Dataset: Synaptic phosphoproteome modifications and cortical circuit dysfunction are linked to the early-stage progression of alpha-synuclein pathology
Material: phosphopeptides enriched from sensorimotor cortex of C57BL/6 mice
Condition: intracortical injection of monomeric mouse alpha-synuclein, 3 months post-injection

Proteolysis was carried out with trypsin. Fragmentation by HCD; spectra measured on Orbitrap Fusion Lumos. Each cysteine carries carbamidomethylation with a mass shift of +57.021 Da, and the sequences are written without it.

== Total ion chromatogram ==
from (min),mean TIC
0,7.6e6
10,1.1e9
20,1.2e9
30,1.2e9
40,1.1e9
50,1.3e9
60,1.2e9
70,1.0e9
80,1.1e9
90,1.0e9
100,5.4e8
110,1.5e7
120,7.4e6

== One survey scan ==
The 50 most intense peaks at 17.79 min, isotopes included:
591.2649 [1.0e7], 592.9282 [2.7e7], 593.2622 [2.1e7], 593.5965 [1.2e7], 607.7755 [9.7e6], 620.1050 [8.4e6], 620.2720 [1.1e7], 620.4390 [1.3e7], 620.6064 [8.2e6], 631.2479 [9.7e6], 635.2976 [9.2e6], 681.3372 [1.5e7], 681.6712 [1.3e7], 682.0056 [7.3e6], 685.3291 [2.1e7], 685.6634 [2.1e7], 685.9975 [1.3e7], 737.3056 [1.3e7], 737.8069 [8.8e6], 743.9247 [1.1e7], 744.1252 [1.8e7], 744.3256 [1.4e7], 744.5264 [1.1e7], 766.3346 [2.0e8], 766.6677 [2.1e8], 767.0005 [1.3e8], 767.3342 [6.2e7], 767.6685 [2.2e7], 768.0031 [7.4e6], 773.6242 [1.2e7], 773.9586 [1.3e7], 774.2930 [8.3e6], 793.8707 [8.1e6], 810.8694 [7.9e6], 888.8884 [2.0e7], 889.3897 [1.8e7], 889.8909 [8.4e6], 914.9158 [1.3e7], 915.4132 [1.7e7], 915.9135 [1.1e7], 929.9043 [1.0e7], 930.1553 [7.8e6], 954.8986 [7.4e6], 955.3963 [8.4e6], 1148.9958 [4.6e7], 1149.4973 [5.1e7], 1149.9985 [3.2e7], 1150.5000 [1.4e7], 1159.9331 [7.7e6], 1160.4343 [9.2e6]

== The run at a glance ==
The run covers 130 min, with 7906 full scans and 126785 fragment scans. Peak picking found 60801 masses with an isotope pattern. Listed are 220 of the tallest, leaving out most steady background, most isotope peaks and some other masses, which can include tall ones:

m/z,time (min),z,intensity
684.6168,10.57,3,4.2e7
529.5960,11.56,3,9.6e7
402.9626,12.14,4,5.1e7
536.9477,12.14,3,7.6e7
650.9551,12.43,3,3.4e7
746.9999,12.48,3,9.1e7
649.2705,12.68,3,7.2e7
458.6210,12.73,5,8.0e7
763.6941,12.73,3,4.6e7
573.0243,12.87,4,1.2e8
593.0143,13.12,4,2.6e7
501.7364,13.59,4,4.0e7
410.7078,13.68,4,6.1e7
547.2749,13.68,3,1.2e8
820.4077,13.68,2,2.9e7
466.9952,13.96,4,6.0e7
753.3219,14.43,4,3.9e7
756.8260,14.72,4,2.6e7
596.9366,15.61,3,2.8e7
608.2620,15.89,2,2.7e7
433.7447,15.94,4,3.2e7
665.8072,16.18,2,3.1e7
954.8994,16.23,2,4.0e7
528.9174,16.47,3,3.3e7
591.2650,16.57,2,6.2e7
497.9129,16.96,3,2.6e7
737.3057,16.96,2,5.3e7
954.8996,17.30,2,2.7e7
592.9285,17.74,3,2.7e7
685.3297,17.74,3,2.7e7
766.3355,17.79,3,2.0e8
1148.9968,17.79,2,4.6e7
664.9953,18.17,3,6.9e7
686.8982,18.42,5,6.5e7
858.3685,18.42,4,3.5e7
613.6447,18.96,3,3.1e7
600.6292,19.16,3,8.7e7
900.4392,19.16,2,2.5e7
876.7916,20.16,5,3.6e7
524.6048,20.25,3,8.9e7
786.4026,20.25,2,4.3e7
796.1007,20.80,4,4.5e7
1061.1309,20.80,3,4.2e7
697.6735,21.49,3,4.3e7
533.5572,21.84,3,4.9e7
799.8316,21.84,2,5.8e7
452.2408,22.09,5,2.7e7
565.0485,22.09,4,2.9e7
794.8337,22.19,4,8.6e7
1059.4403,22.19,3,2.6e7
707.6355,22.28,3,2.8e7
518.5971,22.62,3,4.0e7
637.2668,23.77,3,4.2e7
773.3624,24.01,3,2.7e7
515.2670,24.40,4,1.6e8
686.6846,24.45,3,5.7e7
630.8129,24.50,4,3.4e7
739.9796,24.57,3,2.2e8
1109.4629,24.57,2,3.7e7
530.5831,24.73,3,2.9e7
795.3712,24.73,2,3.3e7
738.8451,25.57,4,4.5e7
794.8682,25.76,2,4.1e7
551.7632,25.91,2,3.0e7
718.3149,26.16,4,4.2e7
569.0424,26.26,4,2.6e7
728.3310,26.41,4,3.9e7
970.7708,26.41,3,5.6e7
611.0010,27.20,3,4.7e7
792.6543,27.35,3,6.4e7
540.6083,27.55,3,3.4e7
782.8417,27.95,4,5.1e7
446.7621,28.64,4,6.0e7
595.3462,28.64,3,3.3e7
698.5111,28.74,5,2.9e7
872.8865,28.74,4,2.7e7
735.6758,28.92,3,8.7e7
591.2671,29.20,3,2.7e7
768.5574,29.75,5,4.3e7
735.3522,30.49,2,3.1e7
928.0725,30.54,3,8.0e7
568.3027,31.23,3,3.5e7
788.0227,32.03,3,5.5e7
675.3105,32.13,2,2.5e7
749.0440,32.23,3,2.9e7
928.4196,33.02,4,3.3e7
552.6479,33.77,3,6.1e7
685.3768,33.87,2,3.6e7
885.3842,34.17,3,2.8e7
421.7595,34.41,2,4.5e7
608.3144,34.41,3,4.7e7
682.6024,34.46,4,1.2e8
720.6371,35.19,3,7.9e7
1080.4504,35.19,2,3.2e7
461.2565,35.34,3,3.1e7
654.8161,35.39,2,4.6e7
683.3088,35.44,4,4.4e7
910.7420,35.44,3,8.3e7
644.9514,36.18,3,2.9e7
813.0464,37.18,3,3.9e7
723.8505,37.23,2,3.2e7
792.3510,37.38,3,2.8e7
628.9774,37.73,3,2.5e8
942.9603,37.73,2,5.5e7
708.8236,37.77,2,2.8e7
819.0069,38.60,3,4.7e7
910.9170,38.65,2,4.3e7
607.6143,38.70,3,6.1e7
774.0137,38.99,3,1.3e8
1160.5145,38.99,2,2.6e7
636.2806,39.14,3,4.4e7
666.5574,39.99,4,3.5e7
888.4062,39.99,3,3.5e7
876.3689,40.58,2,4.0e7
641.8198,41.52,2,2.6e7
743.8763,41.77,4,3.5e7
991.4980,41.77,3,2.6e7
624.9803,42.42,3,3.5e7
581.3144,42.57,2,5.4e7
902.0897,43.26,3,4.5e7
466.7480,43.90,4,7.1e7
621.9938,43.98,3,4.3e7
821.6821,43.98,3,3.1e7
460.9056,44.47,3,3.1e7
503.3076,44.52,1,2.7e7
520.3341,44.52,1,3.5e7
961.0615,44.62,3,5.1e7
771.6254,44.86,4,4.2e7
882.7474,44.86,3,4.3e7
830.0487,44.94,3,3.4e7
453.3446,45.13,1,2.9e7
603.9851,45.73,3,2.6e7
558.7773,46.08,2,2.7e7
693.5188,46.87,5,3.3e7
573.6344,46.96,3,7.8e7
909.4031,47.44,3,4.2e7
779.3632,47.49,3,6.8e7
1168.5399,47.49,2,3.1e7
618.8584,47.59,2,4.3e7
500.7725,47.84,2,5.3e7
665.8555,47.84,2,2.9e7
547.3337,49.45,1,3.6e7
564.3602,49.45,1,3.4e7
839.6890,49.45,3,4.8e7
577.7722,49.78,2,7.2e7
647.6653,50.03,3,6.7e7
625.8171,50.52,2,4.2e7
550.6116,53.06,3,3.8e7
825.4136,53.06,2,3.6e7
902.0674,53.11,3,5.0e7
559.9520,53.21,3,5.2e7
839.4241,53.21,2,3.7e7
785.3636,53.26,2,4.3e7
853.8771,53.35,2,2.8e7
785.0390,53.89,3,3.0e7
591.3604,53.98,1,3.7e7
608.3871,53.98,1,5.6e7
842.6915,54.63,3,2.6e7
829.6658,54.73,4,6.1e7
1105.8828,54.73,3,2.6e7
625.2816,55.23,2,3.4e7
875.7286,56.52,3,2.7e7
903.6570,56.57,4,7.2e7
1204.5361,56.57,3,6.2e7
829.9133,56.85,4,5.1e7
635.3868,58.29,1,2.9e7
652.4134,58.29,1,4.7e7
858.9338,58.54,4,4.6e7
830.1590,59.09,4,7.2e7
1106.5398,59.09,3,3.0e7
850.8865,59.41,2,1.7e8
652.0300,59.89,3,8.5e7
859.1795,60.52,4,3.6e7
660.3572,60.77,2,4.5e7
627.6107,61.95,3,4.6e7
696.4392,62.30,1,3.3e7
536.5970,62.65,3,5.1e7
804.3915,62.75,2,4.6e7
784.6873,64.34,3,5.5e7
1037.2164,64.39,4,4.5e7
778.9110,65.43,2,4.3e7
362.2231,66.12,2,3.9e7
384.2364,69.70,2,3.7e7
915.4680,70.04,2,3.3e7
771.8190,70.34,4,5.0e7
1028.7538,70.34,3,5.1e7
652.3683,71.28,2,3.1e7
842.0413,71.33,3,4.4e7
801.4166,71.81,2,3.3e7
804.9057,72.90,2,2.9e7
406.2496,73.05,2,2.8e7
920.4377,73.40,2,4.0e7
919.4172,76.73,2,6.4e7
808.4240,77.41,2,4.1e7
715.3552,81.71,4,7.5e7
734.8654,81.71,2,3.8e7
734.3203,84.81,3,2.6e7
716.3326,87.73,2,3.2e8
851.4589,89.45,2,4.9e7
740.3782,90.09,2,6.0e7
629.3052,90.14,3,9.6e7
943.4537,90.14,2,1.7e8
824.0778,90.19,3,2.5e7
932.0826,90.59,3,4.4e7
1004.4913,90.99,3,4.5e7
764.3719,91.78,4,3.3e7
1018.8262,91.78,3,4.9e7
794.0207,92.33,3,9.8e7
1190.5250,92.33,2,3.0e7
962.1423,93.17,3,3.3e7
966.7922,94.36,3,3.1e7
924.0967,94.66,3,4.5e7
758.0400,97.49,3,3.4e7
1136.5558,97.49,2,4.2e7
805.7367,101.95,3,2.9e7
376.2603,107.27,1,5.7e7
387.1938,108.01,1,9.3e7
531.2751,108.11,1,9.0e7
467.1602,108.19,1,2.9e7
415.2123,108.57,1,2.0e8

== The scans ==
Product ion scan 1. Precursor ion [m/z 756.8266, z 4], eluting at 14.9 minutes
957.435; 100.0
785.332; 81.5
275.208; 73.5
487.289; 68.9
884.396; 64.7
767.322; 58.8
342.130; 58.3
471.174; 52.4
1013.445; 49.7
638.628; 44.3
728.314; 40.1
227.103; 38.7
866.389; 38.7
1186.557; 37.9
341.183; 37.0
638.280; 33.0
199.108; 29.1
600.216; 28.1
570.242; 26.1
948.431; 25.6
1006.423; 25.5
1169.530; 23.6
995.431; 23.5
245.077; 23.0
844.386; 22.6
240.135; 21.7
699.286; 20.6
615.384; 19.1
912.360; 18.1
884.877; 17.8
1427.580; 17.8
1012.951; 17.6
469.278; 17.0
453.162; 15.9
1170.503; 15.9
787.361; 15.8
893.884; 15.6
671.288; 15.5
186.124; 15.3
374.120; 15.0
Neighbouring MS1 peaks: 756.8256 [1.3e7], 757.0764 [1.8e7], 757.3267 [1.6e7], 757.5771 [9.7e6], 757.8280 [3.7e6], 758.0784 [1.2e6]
Peak identities: 275.208 [y2 +KK]; 487.289 [y4 +PD]; 615.384 [y5 +K]; 1006.423 [y16(2+)]; 671.288 [y16(3+)]; 785.332 [b7]; 884.396 [b8 +V]; 1013.445 [b9 +E]; 469.278 [y4-H2O]; 1186.557 [y10-H3PO4]; 844.386 [y14-H3PO4(2+)]; 957.435 [y16-H3PO4(2+)]; 638.280 [b6-H2O]; 767.322 [b7-H2O]; 866.389 [b8-H2O]; 995.431 [b9-H2O]; 186.124 [internal GK]; 199.108 [internal PE-CO]; 227.103 [internal PE]; 245.077 [internal ED]; 341.183 [internal KPD]; 342.130 [internal PED]; 374.120 [internal EDE]; 471.174 [internal PEDE]; 570.242 [internal PEDEV]; 600.216 [internal PEDEE]; 699.286 [internal PEDEVE]; 728.314 [internal PEDEEK]
Match: EGKPEDEVEPEDEEKS(ph)DEEEKPDKK, good
Protein: a variant or close relative of Transcription elongation factor A protein-like 3 (Tceal3, Q8R0A5)

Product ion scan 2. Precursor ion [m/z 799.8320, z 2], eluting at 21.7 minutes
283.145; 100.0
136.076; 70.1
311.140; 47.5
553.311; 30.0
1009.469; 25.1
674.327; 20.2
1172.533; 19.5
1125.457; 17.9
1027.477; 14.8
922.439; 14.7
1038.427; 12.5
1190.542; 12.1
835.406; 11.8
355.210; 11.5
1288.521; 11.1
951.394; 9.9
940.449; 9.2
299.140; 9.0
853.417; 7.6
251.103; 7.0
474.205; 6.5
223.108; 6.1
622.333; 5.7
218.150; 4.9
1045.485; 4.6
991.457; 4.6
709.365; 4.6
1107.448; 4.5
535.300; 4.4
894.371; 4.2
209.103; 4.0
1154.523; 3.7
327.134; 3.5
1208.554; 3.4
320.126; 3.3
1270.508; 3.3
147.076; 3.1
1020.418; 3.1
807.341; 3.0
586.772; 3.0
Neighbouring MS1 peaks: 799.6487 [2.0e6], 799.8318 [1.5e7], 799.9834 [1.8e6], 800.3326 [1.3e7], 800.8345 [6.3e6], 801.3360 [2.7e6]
Peak identities: 218.150 [y2 +AK]; 355.210 [y3 +H]; 553.311 [y5 +PT]; 807.341 [y7 +SS(ph)]; 894.371 [y8 +S]; 951.394 [y9 +G]; 1038.427 [y10 +S]; 1125.457 [y11 +S]; 1288.521 [y12 +Y]; 311.140 [b2 +FY]; 474.205 [b3 +Y]; 535.300 [y5-H2O]; 622.333 [y6-H3PO4]; 709.365 [y7-H3PO4]; 853.417 [y9-H3PO4]; 940.449 [y10-H3PO4]; 1020.418 [y10-H2O]; 1027.477 [y11-H3PO4]; 1107.448 [y11-H2O]; 1190.542 [y12-H3PO4]; 1270.508 [y12-H2O]; 283.145 [a2]; 209.103 [internal HA]; 223.108 [internal YS-CO]; 251.103 [internal YS]; 299.140 [internal YY-CO]; 327.134 [internal YY]; 136.076 [imm. Y]
Match: FYYSSGSSS(ph)PTHAK, good
Protein: Claudin-11 (Cldn11, Q60771)

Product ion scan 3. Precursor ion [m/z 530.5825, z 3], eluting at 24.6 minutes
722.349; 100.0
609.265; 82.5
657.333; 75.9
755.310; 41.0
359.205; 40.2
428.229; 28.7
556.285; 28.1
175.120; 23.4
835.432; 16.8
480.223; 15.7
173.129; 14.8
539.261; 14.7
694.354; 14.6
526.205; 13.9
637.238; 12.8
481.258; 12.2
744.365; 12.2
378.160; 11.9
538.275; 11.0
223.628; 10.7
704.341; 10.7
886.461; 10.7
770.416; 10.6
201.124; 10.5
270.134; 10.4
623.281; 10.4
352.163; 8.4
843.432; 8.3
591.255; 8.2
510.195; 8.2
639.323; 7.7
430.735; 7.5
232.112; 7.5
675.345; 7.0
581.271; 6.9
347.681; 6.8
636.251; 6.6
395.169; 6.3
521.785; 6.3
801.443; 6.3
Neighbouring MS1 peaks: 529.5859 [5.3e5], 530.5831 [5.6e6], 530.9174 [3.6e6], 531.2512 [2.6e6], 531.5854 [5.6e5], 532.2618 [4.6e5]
Peak identities: 175.120 [y1 +R]; 359.205 [y3 +PS]; 526.205 [y4 +S(ph)]; 755.310 [y6 +TQ]; 378.160 [y6(2+)]; 352.163 [b3 +VDH]; 480.223 [b5 +GA]; 609.265 [b6 +E]; 722.349 [b7 +I]; 835.432 [b8 +I]; 428.229 [y4-H3PO4]; 556.285 [y5-H3PO4]; 636.251 [y5-H2O]; 637.238 [y5-NH3]; 657.333 [y6-H3PO4]; 770.416 [y7-H3PO4]; 591.255 [b6-H2O]; 704.341 [b7-H2O]; 581.271 [a6]; 694.354 [a7]; 395.169 [internal HGAE]; 510.195 [internal ITQS(ph)]
Match: VDHGAEIITQS(ph)PSR, firm
Protein: Microtubule-associated protein 2 (Map2, P20357)

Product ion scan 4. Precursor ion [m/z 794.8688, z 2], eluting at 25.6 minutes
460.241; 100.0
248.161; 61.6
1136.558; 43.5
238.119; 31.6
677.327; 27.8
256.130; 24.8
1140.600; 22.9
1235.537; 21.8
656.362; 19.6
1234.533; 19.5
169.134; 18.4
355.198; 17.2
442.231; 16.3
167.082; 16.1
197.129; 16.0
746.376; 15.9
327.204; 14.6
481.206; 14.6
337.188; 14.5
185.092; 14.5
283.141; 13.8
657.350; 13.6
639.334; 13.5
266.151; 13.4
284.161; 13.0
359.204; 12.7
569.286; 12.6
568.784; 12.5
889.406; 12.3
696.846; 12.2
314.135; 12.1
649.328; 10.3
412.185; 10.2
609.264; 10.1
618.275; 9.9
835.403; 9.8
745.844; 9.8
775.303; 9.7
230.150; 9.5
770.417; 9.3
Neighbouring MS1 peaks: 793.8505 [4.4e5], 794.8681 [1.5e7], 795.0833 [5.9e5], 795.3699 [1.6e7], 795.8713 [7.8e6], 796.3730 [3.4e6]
Peak identities: 248.161 [y2 +TK]; 460.241 [y4 +PD]; 656.362 [y6 +PV]; 412.185 [y7(2+) +S(ph)]; 1234.533 [y11]; 197.129 [b2 +VP]; 284.161 [b3 +S]; 355.198 [b4 +A]; 230.150 [y2-H2O]; 442.231 [y4-H2O]; 639.334 [y6-NH3]; 1136.558 [y11-H3PO4]; 568.784 [y11-H3PO4(2+)]; 609.264 [y11-NH3(2+)]; 266.151 [b3-H2O]; 337.188 [b4-H2O]; 835.403 [b9-H3PO4]; 169.134 [a2]; 327.204 [a4]; 167.082 [internal PS-H2O]; 185.092 [internal PS]; 238.119 [internal PSA-H2O]; 256.130 [internal PSA]; 283.141 [internal PGQ]; 314.135 [internal PDT]; 569.286 [y11-H3PO4(2+) isotope]; 1235.537 [y11 isotope]
Match: VPSAPGQES(ph)PVPDTK, firm
Protein: Microtubule-associated protein 1A (Map1a, Q9QYR6)

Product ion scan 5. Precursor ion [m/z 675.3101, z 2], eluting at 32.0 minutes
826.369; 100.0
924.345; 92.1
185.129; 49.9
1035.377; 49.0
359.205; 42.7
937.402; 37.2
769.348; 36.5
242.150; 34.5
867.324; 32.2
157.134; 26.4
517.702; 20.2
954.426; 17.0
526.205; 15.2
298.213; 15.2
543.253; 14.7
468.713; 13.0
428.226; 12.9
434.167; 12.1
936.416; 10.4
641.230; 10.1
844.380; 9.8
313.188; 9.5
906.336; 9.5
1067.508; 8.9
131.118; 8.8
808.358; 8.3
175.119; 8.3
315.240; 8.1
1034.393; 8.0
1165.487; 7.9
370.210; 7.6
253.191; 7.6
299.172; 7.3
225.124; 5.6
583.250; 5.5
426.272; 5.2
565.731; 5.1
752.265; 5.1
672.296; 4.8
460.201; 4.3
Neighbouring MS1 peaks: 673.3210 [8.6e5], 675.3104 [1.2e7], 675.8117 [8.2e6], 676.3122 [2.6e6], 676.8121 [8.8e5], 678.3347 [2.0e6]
Peak identities: 175.119 [y1 +R]; 359.205 [y3 +PS]; 526.205 [y4 +S(ph)]; 641.230 [y5 +D]; 867.324 [y7 +PE]; 434.167 [y7(2+)]; 924.345 [y8 +G]; 1165.487 [y10 +IQ]; 583.250 [y10(2+)]; 185.129 [b2 +LA]; 298.213 [b3 +I]; 426.272 [b4 +Q]; 428.226 [y4-H3PO4]; 543.253 [y5-H3PO4]; 672.296 [y6-H3PO4]; 752.265 [y6-H2O]; 769.348 [y7-H3PO4]; 826.369 [y8-H3PO4]; 906.336 [y8-H2O]; 954.426 [y9-H3PO4]; 1034.393 [y9-H2O]; 1035.377 [y9-NH3]; 517.702 [y9-H2O(2+)]; 1067.508 [y10-H3PO4]; 157.134 [a2]; 242.150 [internal IQ]; 299.172 [internal IQG]; 313.188 [internal AIQ]; 370.210 [internal AIQG]
Match: LAIQGPEDS(ph)PSR, good
Protein: Myeloid leukemia factor 2 (Mlf2, Q99KX1)

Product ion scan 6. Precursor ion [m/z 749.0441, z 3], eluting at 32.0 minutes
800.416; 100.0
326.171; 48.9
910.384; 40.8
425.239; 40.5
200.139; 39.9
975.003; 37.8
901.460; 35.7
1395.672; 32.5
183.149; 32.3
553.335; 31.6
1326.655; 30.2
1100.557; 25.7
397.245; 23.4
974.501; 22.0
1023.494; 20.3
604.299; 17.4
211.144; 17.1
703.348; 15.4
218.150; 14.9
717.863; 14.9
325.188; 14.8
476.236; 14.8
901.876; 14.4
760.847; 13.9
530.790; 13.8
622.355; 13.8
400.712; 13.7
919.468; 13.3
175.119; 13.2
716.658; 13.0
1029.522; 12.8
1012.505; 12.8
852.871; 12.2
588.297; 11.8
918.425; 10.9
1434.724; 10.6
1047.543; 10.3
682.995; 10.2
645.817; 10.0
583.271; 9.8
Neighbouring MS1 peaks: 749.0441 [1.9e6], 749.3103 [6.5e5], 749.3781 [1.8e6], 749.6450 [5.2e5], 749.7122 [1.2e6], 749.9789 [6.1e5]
Peak identities: 218.150 [y2 +AK]; 476.236 [y4 +EE]; 604.299 [y5 +Q]; 800.416 [y7 +PV]; 400.712 [y7(2+)]; 901.460 [y8 +T]; 1029.522 [y9 +Q]; 1100.557 [y10 +A]; 1326.655 [y12 +PE]; 918.425 [y16(2+)]; 1023.494 [y18(2+) +PL]; 200.139 [b2 +AK]; 919.468 [b8]; 1012.505 [y9-NH3]; 1395.672 [y13-H3PO4]; 974.501 [y18-H3PO4(2+)]; 183.149 [internal PL-CO]; 211.144 [internal PL]; 325.188 [internal PVQ]; 326.171 [internal PLD]; 425.239 [internal PLDV]; 553.335 [internal PLDVK]; 583.271 [internal PVQEE]; 975.003 [y18-H3PO4(2+) isotope]
Match: AKPLDVKS(ph)PEAQTPVQEEAK, firm
Protein: Neurofilament heavy polypeptide (Nefh, P19246)

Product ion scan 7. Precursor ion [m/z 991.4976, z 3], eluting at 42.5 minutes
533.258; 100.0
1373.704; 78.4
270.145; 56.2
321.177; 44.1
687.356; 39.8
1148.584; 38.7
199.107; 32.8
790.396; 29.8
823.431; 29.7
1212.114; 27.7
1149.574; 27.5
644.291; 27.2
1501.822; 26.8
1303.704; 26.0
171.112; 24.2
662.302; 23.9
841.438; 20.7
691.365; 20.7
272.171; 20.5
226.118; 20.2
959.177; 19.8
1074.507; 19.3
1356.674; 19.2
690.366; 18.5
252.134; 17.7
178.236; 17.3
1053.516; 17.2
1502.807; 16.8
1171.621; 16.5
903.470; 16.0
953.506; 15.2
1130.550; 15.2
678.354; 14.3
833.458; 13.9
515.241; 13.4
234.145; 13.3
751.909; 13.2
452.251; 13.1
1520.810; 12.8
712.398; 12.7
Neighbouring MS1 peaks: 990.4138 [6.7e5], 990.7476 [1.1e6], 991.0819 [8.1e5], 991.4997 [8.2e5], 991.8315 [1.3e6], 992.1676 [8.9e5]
Peak identities: 234.145 [y2 +SK]; 321.177 [y3 +S]; 533.258 [y5 +PD]; 662.302 [y6 +E]; 790.396 [y7 +K]; 903.470 [y8 +L]; 452.251 [y8(2+)]; 1148.584 [y11 +SGT]; 1373.704 [y13 +PQ]; 687.356 [y13(2+)]; 1212.114 [y22(2+)]; 199.107 [b2 +TP]; 270.145 [b3 +A]; 515.241 [y5-H2O]; 644.291 [y6-H2O]; 1130.550 [y11-H2O]; 1356.674 [y13-NH3]; 678.354 [y13-H2O(2+)]; 252.134 [b3-H2O]; 833.458 [b8-H3PO4]; 1501.822 [b14-H3PO4]; 1171.621 [b22-H3PO4(2+)]; 171.112 [a2]; 226.118 [internal PQ]
Match: TPALS(ph)PQRPLTTQQPQSGTLKEPDSSK, good
Protein: Synapsin-2 (Syn2, Q64332)

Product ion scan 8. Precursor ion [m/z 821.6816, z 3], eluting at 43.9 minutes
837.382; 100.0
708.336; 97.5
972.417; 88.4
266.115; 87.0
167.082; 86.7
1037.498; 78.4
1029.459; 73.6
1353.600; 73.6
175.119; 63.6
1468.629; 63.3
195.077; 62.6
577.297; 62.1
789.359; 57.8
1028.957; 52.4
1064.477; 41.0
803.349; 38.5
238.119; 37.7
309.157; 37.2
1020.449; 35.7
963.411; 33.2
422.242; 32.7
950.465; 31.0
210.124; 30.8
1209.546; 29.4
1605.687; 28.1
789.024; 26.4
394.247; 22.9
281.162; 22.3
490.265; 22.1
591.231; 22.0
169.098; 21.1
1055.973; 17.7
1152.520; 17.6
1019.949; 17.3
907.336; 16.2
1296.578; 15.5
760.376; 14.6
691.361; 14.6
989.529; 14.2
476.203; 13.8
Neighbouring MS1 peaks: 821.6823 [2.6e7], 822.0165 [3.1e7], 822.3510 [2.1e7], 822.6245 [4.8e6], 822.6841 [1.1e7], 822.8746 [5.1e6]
Peak identities: 175.119 [y1 +R]; 490.265 [y4 +SLD]; 577.297 [y5 +S]; 708.336 [y6 +M]; 837.382 [y7 +E]; 950.465 [y8 +L]; 1037.498 [y9 +S]; 1152.520 [y10 +D]; 1209.546 [y11 +G]; 1296.578 [y12 +S]; 1353.600 [y13 +G]; 1468.629 [y14 +D]; 1605.687 [y15 +H]; 803.349 [y15(2+)]; 972.417 [y19(2+)]; 1028.957 [y20(2+) +L]; 1064.477 [y21(2+) +A]; 963.411 [y19-H2O(2+)]; 1019.949 [y20-H2O(2+)]; 238.119 [b3-H3PO4]; 309.157 [b4-H3PO4]; 422.242 [b5-H3PO4]; 760.376 [b9-H3PO4]; 789.024 [parent-H3PO4(3+)]; 169.098 [internal PA]; 789.359 [parent-H3PO4(3+) isotope]; 1020.449 [y20-H2O(2+) isotope]; 1029.459 [y20(2+) isotope]
Match: AS(ph)PALGSGHHDGSGDSLEMSSLDR, firm
Protein: Mitochondrial import receptor subunit TOM70 (Tomm70, Q9CZW5)

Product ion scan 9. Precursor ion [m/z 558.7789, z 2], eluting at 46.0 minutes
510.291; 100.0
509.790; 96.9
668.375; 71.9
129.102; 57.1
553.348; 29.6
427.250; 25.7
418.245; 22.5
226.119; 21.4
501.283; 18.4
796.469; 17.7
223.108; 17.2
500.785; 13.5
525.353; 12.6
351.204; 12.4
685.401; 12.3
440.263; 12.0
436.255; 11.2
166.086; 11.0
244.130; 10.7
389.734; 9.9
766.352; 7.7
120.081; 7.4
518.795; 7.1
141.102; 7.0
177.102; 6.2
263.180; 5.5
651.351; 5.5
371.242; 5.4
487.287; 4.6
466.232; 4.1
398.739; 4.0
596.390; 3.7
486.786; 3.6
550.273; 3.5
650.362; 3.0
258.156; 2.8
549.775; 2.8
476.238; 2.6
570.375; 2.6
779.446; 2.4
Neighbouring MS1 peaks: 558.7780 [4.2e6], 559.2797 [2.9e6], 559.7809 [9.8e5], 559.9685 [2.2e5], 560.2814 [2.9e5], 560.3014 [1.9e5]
Peak identities: 166.086 [y1 +F]; 223.108 [y2 +G]; 351.204 [y3 +K]; 466.232 [y4 +D]; 258.156 [b2 +RT]; 371.242 [b3 +L]; 766.352 [b6 +S(ph)ID]; 476.238 [b8(2+) +KG]; 440.263 [b4-H3PO4]; 553.348 [b5-H3PO4]; 668.375 [b6-H3PO4]; 796.469 [b7-H3PO4]; 398.739 [b7-H3PO4(2+)]; 427.250 [b8-H3PO4(2+)]; 509.790 [parent-H3PO4(2+)]; 549.775 [parent-H2O(2+)]; 244.130 [internal DK]; 120.081 [imm. F]; 510.291 [parent-H3PO4(2+) isotope]; 550.273 [parent-H2O(2+) isotope]
Match: RTLS(ph)IDKGF, firm
Protein: ATP-dependent 6-phosphofructokinase, liver type (Pfkl, P12382)

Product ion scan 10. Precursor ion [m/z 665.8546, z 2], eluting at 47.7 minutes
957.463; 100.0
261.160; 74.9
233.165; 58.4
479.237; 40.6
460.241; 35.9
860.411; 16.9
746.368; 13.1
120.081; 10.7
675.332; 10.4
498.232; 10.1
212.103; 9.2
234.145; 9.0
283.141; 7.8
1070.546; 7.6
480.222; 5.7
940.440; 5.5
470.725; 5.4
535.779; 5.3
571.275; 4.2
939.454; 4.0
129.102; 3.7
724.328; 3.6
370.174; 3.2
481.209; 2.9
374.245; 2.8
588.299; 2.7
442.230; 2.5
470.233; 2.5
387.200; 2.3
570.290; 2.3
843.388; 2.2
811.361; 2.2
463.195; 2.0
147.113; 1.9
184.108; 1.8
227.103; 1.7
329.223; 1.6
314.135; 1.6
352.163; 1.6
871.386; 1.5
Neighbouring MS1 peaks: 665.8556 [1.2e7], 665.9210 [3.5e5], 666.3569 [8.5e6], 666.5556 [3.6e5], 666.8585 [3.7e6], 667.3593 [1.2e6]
Peak identities: 147.113 [y1 +K]; 234.145 [y2 +S]; 460.241 [y4 +PE]; 588.299 [y5 +Q]; 675.332 [y6 +S]; 746.368 [y7 +A]; 860.411 [y8 +N]; 957.463 [y9 +P]; 479.237 [y9(2+)]; 1070.546 [y10 +I]; 535.779 [y10(2+)]; 261.160 [b2 +FL]; 374.245 [b3 +I]; 129.102 [y1-H2O]; 442.230 [y4-H2O]; 570.290 [y5-H2O]; 571.275 [y5-NH3]; 843.388 [y8-NH3]; 939.454 [y9-H2O]; 940.440 [y9-NH3]; 470.233 [y9-H2O(2+)]; 470.725 [y9-NH3(2+)]; 233.165 [a2]; 184.108 [internal PN-CO]; 212.103 [internal PN]; 227.103 [internal PE]; 283.141 [internal PNA]; 314.135 [internal PES]; 370.174 [internal PNAS]; 498.232 [internal PNASQ]; 120.081 [imm. F]
Match: FLIPNASQPESK, firm
Protein: 14-3-3 protein zeta/delta (Ywhaz, P63101)

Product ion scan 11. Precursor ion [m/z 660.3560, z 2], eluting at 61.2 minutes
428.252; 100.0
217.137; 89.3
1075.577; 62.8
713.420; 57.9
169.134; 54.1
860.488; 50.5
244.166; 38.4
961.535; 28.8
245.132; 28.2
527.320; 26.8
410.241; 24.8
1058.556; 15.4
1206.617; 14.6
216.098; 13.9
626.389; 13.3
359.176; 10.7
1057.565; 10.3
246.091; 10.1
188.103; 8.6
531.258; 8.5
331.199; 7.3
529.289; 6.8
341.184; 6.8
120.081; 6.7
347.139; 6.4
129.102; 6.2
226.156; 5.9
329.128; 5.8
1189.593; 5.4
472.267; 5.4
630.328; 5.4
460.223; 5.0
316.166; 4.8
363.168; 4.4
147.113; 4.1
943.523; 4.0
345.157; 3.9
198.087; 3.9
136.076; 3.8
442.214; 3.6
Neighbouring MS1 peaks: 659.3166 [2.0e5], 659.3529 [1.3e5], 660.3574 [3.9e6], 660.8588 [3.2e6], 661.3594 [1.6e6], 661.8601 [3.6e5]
Peak identities: 147.113 [y1 +K]; 244.166 [y2 +P]; 331.199 [y3 +S]; 428.252 [y4 +P]; 527.320 [y5 +V]; 626.389 [y6 +V]; 713.420 [y7 +S]; 860.488 [y8 +F]; 961.535 [y9 +T]; 1075.577 [y10 +N]; 1206.617 [y11 +M]; 245.132 [b2 +IM]; 359.176 [b3 +N]; 460.223 [b4 +T]; 129.102 [y1-H2O]; 226.156 [y2-H2O]; 410.241 [y4-H2O]; 943.523 [y9-H2O]; 472.267 [y9-H2O(2+)]; 1057.565 [y10-H2O]; 1058.556 [y10-NH3]; 529.289 [y10-H2O(2+)]; 1189.593 [y11-NH3]; 442.214 [b4-H2O]; 217.137 [a2]; 188.103 [internal NT-CO]; 198.087 [internal NT-H2O]; 216.098 [internal NT]; 246.091 [internal MN]; 329.128 [internal MNT-H2O]; 345.157 [internal NTF-H2O]; 347.139 [internal MNT]; 363.168 [internal NTF]; 120.081 [imm. F]
Match: IMNTFSVVPSPK, firm
Protein: Tubulin beta-4B chain (Tubb4b, P68372) (or a close relative)

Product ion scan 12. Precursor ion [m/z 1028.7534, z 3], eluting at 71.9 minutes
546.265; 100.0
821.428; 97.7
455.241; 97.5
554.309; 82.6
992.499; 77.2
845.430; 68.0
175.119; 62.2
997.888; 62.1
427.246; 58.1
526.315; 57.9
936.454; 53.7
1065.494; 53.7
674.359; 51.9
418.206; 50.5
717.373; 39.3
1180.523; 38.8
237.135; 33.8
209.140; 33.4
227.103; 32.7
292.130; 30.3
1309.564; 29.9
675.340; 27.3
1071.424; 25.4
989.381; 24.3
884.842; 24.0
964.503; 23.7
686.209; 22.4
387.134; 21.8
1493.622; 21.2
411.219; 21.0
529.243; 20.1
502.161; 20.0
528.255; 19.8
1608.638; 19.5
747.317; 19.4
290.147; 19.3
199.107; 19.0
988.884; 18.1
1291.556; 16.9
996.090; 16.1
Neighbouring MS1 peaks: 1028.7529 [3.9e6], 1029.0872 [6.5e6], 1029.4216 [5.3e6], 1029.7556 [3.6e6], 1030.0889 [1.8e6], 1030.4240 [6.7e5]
Peak identities: 175.119 [y1 +R]; 290.147 [y2 +D]; 418.206 [y3 +Q]; 546.265 [y4 +Q]; 674.359 [y5 +K]; 821.428 [y6 +F]; 411.219 [y6(2+)]; 936.454 [y7 +D]; 1065.494 [y8 +E]; 1180.523 [y9 +D]; 1309.564 [y10 +E]; 455.241 [b4]; 554.309 [b5 +V]; 717.373 [b6 +Y]; 845.430 [b7 +Q]; 992.499 [b8 +F]; 528.255 [y4-H2O]; 529.243 [y4-NH3]; 1291.556 [y10-H2O]; 1493.622 [y12-H3PO4]; 1608.638 [y13-H3PO4]; 884.842 [y14-H3PO4(2+)]; 997.888 [y16-H3PO4(2+)]; 1071.424 [y17-H3PO4(2+)]; 427.246 [a4]; 526.315 [a5]; 964.503 [a8]; 996.090 [parent-H3PO4(3+)]; 199.107 [internal PE-CO]; 209.140 [internal HV-CO]; 227.103 [internal PE]; 237.135 [internal HV]; 292.130 [internal YQ]; 387.134 [internal PEC]; 502.161 [internal PECD]
Match: FGIHVYQFPECDS(ph)DEDEDFKQQDR, firm
Protein: Septin-5 (Septin5, Q9Z2Q6)

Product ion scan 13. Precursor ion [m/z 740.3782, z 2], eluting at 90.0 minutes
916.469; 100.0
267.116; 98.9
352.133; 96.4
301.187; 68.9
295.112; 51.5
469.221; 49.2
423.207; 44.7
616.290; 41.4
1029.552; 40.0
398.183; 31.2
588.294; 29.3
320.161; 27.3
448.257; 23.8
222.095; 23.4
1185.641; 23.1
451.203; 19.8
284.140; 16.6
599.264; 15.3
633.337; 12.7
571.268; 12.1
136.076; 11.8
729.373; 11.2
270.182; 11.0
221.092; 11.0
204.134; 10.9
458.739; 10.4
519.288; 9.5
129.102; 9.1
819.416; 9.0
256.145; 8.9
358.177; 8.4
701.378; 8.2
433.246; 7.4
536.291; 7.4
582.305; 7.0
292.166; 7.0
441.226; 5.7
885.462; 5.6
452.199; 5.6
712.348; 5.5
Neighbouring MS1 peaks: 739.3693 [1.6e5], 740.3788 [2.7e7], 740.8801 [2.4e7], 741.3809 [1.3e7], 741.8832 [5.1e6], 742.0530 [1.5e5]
Peak identities: 204.134 [y2 +GK]; 301.187 [y3 +P]; 448.257 [y4 +F]; 519.288 [y5 +A]; 633.337 [y6 +N]; 819.416 [y7 +W]; 916.469 [y8 +P]; 458.739 [y8(2+)]; 1029.552 [y9 +L]; 1185.641 [y11 +GV]; 295.112 [b2 +MY]; 352.133 [b3 +G]; 451.203 [b4 +V]; 129.102 [y1-H2O]; 267.116 [a2]; 423.207 [a4]; 221.092 [internal YG]; 256.145 [internal PW-CO]; 270.182 [internal GVL]; 284.140 [internal PW]; 320.161 [internal YGV]; 398.183 [internal PWN]; 433.246 [internal YGVL]; 469.221 [internal PWNA]; 616.290 [internal PWNAF]; 136.076 [imm. Y]
Match: MYGVLPWNAFPGK, firm
Protein: Myelin proteolipid protein (Plp1, P60202)

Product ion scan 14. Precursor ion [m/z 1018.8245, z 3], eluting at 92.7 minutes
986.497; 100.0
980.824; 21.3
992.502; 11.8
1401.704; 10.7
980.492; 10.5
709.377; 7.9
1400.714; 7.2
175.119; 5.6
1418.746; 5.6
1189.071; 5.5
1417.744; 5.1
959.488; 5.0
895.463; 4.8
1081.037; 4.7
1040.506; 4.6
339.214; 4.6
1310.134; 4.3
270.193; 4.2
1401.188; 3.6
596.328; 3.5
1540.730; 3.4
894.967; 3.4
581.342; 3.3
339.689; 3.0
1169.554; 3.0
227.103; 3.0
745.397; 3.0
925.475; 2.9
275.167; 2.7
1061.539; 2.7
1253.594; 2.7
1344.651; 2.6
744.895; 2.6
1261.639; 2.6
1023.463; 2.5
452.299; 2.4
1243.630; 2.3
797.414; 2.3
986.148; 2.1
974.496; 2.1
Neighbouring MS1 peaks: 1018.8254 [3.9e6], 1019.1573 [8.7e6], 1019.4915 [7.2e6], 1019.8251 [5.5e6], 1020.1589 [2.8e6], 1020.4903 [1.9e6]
Peak identities: 175.119 [y1 +R]; 275.167 [y4(2+) +AFR]; 339.689 [y5(2+) +E]; 596.328 [y10(2+)]; 1417.744 [y12 +PE]; 709.377 [y12(2+)]; 744.895 [y13(2+) +A]; 894.967 [y17(2+)]; 959.488 [y18(2+) +E]; 270.193 [b2 +RL]; 1061.539 [y9-NH3]; 1400.714 [y12-NH3]; 339.214 [b3-H3PO4]; 452.299 [b4-H3PO4]; 581.342 [b5-H3PO4]; 797.414 [b7-H3PO4]; 925.475 [b9-H3PO4]; 745.397 [y13(2+) isotope]; 895.463 [y17(2+) isotope]; 1418.746 [y12 isotope]
Match: RLS(ph)LESEGANEGATAAPELSALEEAFRR, good
Protein: Tubulin polymerization-promoting protein (Tppp, Q7TQD2)

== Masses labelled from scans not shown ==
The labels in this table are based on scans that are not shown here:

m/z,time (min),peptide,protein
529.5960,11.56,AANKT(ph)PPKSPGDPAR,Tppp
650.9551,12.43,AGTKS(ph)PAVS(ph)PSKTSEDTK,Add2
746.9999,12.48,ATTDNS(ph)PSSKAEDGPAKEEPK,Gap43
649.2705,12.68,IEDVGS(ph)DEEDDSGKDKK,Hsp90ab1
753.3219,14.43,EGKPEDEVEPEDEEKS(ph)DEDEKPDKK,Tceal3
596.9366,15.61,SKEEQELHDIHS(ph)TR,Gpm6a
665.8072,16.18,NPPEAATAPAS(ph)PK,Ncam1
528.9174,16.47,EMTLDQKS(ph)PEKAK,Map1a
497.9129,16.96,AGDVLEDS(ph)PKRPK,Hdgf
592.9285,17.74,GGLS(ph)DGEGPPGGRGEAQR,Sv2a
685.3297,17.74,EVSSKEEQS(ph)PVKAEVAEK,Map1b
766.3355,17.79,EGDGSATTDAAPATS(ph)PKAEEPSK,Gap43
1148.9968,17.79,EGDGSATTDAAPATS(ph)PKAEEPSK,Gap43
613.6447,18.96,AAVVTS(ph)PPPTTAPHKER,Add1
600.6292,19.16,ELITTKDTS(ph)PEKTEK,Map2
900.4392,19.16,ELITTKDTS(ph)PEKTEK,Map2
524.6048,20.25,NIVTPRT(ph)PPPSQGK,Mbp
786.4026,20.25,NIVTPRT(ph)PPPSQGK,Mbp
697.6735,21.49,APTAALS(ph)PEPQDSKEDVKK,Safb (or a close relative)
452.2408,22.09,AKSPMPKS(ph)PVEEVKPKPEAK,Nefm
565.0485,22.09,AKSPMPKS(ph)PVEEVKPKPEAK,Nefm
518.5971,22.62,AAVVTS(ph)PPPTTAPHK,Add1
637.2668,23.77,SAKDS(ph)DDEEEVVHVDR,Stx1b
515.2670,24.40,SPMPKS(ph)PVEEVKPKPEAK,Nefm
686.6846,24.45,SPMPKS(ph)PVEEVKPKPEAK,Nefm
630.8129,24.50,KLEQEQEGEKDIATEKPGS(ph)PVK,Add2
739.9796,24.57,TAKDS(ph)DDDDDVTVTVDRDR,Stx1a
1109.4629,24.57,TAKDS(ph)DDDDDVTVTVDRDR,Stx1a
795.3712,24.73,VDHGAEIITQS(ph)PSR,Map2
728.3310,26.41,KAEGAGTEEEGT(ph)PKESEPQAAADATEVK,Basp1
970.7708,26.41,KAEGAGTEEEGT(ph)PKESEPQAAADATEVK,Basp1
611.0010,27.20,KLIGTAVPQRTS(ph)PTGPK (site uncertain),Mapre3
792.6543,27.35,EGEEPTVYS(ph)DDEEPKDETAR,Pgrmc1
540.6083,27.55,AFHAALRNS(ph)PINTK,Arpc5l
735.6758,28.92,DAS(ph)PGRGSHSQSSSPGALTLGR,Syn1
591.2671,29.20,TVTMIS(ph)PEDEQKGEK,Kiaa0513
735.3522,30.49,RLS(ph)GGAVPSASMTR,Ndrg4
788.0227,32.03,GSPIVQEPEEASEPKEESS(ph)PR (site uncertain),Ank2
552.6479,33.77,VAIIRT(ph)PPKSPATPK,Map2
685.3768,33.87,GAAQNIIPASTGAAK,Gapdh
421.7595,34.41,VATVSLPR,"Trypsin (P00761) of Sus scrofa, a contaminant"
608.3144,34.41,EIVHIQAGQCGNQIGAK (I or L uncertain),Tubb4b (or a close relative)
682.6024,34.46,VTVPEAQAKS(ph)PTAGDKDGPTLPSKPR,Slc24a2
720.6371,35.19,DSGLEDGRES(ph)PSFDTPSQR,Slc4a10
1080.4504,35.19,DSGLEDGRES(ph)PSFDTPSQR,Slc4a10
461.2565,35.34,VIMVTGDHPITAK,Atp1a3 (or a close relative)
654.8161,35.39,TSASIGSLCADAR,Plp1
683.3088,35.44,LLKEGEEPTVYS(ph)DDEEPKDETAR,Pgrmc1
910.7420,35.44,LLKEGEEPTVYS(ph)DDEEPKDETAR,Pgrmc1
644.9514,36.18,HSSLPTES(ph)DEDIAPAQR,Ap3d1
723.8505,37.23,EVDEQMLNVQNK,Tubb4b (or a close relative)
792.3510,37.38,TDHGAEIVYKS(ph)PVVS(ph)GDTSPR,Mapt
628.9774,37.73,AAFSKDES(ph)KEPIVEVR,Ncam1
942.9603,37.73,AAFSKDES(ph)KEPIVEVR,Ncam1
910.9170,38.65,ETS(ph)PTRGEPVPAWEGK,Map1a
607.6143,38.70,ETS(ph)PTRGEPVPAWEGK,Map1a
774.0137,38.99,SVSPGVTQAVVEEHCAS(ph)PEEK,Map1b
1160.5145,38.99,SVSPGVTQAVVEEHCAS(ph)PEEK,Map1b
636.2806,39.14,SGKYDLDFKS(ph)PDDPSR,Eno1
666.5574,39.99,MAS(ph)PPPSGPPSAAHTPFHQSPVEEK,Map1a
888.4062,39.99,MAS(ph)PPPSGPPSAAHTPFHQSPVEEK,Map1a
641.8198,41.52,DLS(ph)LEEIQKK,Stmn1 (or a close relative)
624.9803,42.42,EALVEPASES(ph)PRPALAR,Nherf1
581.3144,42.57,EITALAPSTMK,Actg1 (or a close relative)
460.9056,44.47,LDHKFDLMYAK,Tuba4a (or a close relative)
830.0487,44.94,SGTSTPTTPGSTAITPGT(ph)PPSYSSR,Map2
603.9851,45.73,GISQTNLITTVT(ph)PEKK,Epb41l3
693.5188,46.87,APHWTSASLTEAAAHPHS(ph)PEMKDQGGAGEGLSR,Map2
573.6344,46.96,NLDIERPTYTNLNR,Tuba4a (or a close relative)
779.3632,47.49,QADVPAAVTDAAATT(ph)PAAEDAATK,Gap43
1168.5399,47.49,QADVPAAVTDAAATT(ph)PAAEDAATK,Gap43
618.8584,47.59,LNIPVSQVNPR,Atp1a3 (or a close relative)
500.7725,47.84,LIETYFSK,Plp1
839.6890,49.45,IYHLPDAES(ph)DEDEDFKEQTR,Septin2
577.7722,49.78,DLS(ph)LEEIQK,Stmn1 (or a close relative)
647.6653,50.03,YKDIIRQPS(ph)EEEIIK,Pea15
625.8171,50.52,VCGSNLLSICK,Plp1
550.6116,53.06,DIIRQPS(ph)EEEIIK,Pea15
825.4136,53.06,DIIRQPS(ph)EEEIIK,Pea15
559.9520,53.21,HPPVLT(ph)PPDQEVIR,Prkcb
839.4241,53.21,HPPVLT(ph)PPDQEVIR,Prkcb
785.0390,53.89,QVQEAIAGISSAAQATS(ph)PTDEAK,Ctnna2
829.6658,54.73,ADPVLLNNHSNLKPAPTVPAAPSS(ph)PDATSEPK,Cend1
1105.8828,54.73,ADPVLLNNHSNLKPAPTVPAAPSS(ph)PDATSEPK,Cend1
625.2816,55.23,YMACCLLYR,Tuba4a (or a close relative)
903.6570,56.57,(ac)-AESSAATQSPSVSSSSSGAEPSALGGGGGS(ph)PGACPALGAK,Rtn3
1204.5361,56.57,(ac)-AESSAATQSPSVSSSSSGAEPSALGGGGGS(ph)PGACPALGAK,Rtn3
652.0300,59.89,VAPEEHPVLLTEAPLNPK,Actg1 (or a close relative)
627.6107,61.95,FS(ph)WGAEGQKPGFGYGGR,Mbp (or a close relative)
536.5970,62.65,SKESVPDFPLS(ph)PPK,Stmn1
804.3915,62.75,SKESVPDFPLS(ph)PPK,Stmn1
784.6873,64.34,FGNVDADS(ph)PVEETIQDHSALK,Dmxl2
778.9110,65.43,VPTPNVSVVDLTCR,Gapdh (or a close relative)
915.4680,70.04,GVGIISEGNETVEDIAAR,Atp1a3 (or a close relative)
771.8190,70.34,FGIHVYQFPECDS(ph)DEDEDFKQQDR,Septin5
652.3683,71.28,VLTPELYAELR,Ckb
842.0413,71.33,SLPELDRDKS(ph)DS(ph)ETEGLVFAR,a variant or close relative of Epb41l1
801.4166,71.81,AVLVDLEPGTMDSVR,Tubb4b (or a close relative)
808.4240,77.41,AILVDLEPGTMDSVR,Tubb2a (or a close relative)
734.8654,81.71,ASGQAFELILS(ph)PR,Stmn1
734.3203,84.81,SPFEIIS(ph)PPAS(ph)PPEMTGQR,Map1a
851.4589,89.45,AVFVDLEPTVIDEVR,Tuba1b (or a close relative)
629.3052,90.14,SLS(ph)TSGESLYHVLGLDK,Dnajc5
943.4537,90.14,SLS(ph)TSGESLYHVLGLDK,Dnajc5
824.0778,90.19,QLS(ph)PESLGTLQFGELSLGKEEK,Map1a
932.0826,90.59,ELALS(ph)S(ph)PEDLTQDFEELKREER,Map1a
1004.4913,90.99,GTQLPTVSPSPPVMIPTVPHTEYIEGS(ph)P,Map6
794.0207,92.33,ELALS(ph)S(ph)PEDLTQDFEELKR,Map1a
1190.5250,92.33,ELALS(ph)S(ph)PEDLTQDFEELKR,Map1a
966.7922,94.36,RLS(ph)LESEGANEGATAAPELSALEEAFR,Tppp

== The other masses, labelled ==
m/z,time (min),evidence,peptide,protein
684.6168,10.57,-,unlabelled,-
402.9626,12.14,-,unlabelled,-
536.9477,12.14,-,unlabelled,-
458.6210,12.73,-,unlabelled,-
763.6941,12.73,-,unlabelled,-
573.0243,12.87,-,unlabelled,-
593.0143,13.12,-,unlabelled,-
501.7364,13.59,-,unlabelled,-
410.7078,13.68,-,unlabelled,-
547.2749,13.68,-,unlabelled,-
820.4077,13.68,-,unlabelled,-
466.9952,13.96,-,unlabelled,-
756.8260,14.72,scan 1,EGKPEDEVEPEDEEKS(ph)DEEEKPDKK,a variant or close relative of Tceal3
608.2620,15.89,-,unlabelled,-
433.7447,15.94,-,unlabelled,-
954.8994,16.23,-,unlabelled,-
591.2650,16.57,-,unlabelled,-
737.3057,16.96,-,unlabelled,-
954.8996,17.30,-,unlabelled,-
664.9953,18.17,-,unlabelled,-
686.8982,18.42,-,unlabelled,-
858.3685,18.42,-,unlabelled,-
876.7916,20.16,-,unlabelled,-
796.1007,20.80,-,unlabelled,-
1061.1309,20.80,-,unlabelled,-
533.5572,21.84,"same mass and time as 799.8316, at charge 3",FYYSSGSSS(ph)PTHAK,Cldn11
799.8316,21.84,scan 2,FYYSSGSSS(ph)PTHAK,Cldn11
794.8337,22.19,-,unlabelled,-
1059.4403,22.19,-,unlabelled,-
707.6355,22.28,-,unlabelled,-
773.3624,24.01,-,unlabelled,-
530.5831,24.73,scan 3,VDHGAEIITQS(ph)PSR,Map2
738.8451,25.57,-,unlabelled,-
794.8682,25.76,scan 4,VPSAPGQES(ph)PVPDTK,Map1a
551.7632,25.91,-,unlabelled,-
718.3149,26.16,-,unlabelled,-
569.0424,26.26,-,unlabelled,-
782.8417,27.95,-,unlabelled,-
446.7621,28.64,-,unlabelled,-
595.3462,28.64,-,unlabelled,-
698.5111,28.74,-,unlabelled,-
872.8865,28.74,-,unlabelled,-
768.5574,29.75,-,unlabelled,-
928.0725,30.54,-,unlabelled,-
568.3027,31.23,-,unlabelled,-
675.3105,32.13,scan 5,LAIQGPEDS(ph)PSR,Mlf2
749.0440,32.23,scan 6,AKPLDVKS(ph)PEAQTPVQEEAK,Nefh
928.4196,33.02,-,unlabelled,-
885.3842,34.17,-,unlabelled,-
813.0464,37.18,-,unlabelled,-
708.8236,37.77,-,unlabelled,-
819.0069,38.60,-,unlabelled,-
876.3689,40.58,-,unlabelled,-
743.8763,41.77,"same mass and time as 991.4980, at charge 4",TPALS(ph)PQRPLTTQQPQSGTLKEPDSSK,Syn2
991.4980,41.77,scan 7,TPALS(ph)PQRPLTTQQPQSGTLKEPDSSK,Syn2
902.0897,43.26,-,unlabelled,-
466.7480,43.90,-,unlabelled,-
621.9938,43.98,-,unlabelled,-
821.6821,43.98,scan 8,AS(ph)PALGSGHHDGSGDSLEMSSLDR,Tomm70
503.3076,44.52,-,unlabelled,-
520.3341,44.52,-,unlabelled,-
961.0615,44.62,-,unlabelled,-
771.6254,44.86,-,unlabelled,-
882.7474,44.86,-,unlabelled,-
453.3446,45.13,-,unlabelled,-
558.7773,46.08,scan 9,RTLS(ph)IDKGF,Pfkl
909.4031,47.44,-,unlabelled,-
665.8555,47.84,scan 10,FLIPNASQPESK,Ywhaz
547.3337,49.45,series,"likely a PEG-type polymer or detergent, one of a series 44.026 Da apart in neutral mass",-
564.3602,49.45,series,"likely a PEG-type polymer or detergent, one of a series 44.026 Da apart in neutral mass",-
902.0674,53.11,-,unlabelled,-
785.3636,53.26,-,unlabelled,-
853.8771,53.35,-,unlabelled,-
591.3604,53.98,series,"likely a PEG-type polymer or detergent, one of a series 44.026 Da apart in neutral mass",-
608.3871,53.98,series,"likely a PEG-type polymer or detergent, one of a series 44.026 Da apart in neutral mass",-
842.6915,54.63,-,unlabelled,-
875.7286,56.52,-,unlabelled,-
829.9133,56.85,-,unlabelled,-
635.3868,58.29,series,"likely a PEG-type polymer or detergent, one of a series 44.026 Da apart in neutral mass",-
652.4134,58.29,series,"likely a PEG-type polymer or detergent, one of a series 44.026 Da apart in neutral mass",-
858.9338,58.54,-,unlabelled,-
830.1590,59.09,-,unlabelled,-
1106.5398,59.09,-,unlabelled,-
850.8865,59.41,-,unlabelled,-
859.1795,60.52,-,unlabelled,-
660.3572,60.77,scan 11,IMNTFSVVPSPK,Tubb4b (or a close relative)
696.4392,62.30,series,"likely a PEG-type polymer or detergent, one of a series 44.026 Da apart in neutral mass",-
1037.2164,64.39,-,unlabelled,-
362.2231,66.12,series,"likely a PEG-type polymer or detergent, one of a series 44.026 Da apart in neutral mass",-
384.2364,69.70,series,"likely a PEG-type polymer or detergent, one of a series 44.026 Da apart in neutral mass",-
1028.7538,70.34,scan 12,FGIHVYQFPECDS(ph)DEDEDFKQQDR,Septin5
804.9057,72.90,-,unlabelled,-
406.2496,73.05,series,"likely a PEG-type polymer or detergent, one of a series 44.026 Da apart in neutral mass",-
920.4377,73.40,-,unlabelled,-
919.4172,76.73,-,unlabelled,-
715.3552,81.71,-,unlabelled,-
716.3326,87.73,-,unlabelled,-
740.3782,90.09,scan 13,MYGVLPWNAFPGK,Plp1
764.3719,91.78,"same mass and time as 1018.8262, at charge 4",RLS(ph)LESEGANEGATAAPELSALEEAFRR,Tppp
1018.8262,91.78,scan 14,RLS(ph)LESEGANEGATAAPELSALEEAFRR,Tppp
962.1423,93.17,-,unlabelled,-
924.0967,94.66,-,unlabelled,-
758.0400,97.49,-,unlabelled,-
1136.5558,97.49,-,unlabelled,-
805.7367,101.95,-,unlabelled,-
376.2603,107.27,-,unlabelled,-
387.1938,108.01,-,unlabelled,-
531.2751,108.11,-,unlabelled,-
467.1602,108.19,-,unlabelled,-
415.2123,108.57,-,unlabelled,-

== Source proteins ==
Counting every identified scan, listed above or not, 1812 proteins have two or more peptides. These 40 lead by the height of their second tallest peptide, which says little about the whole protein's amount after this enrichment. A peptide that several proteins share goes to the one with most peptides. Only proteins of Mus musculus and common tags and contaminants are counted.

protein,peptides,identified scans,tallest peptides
"Neuromodulin (Gap43, P06837)",12,60,2.0e8 9.1e7 6.8e7
"Microtubule-associated protein 1A (Map1a, Q9QYR6)",92,300,9.8e7 6.1e7 4.4e7
"Microtubule-associated protein 2 (Map2, P20357)",63,201,8.7e7 6.1e7 3.4e7
"Tubulin alpha-4A chain (Tuba4a, P68368)",33,225,7.8e7 5.4e7 3.4e7
"Actin, cytoplasmic 2 (Actg1, P63260)",30,206,8.5e7 5.4e7 4.8e7
"Myelin proteolipid protein (Plp1, P60202)",9,87,6.0e7 5.3e7 4.6e7
"Stathmin (Stmn1, P54227)",18,72,7.2e7 5.1e7 3.8e7
"Tubulin polymerization-promoting protein (Tppp, Q7TQD2)",9,48,9.6e7 4.9e7 3.1e7
"Tubulin alpha-1B chain (Tuba1b, P05213) (or a close relative)",6,26,5.4e7 4.9e7 2.0e7
"Tubulin beta-4B chain (Tubb4b, P68372)",37,224,5.9e7 4.7e7 4.5e7
"Membrane-associated progesterone receptor component 1 (Pgrmc1, O55022)",7,25,6.4e7 4.4e7 4.2e5
"Glyceraldehyde-3-phosphate dehydrogenase (Gapdh, P16858)",28,158,4.3e7 4.2e7 3.6e7
"Astrocytic phosphoprotein PEA-15 (Pea15, Q62048)",6,18,6.7e7 3.8e7 1.7e7
"Beta-adducin (Add2, Q9QYB8)",23,51,3.4e7 3.4e7 2.4e7
"Sodium/potassium-transporting ATPase subunit alpha-3 (Atp1a3, Q6PIC6)",64,251,4.3e7 3.3e7 3.1e7
"Myelin basic protein (Mbp, P04370)",13,69,8.9e7 3.3e7 2.2e7
"Alpha-adducin (Add1, Q9QYC0)",32,105,4.0e7 3.1e7 2.4e7
"Neural cell adhesion molecule 1 (Ncam1, P13595)",30,78,2.5e8 3.1e7 1.0e7
"Dihydropyrimidinase-related protein 2 (Dpysl2, O08553)",39,147,3.9e7 3.0e7 2.5e7
"Neurofilament medium polypeptide (Nefm, P08553)",30,104,1.6e8 2.9e7 5.1e6
"Microtubule-associated protein 1B (Map1b, P14873)",76,251,1.3e8 2.7e7 2.4e7
"Transcription elongation factor A protein-like 3 (Tceal3, Q8R0A5)",10,31,3.9e7 2.6e7 1.1e7
"Histone H4 (H4c1, P62806)",11,43,2.9e7 2.5e7 1.8e7
"SH3-containing GRB2-like protein 3-interacting protein 1 (Sgip1, Q8VD37)",21,95,2.4e7 2.4e7 7.9e6
"Microtubule-associated protein 6 (Map6, Q7TSJ2)",37,52,4.5e7 2.3e7 1.3e7
"AP-3 complex subunit delta-1 (Ap3d1, O54774)",8,28,2.9e7 2.3e7 1.9e7
"Calcium/calmodulin-dependent protein kinase type II subunit alpha (Camk2a, P11798)",42,165,2.4e7 2.2e7 1.9e7
"Creatine kinase B-type (Ckb, Q04447)",26,108,3.1e7 2.2e7 1.9e7
"ATP synthase F(1) complex catalytic subunit beta, mitochondrial (Atp5f1b, P56480)",30,107,2.2e7 2.2e7 1.8e7
"Brain acid soluble protein 1 (Basp1, Q91XV3)",20,121,5.6e7 2.1e7 1.8e7
"14-3-3 protein zeta/delta (Ywhaz, P63101)",25,79,2.9e7 2.1e7 1.6e7
"Isoform Beta-II of Protein kinase C beta type (Prkcb, P68404-2)",24,62,5.2e7 2.1e7 6.0e6
"Disks large homolog 2 (Dlg2, Q91XM9)",20,35,2.4e7 2.1e7 9.8e6
"Sodium/potassium-transporting ATPase subunit beta-1 (Atp1b1, P14094)",17,29,2.6e7 2.1e7 9.0e6
"Neurofilament heavy polypeptide (Nefh, P19246)",55,131,2.9e7 2.0e7 1.5e7
"Tubulin beta-2A chain (Tubb2a, Q7TMM9)",10,50,4.1e7 2.0e7 1.3e7
"Neuronal membrane glycoprotein M6-a (Gpm6a, P35802)",10,49,2.8e7 2.0e7 8.7e6
"Catenin alpha-2 (Ctnna2, Q61301)",14,23,3.0e7 2.0e7 7.4e6
"Guanine nucleotide-binding protein G(o) subunit alpha (Gnao1, P18872)",18,41,2.0e7 1.9e7 1.1e7
"Rho GTPase-activating protein 32 (Arhgap32, Q811P8)",11,19,1.9e7 1.8e7 3.8e6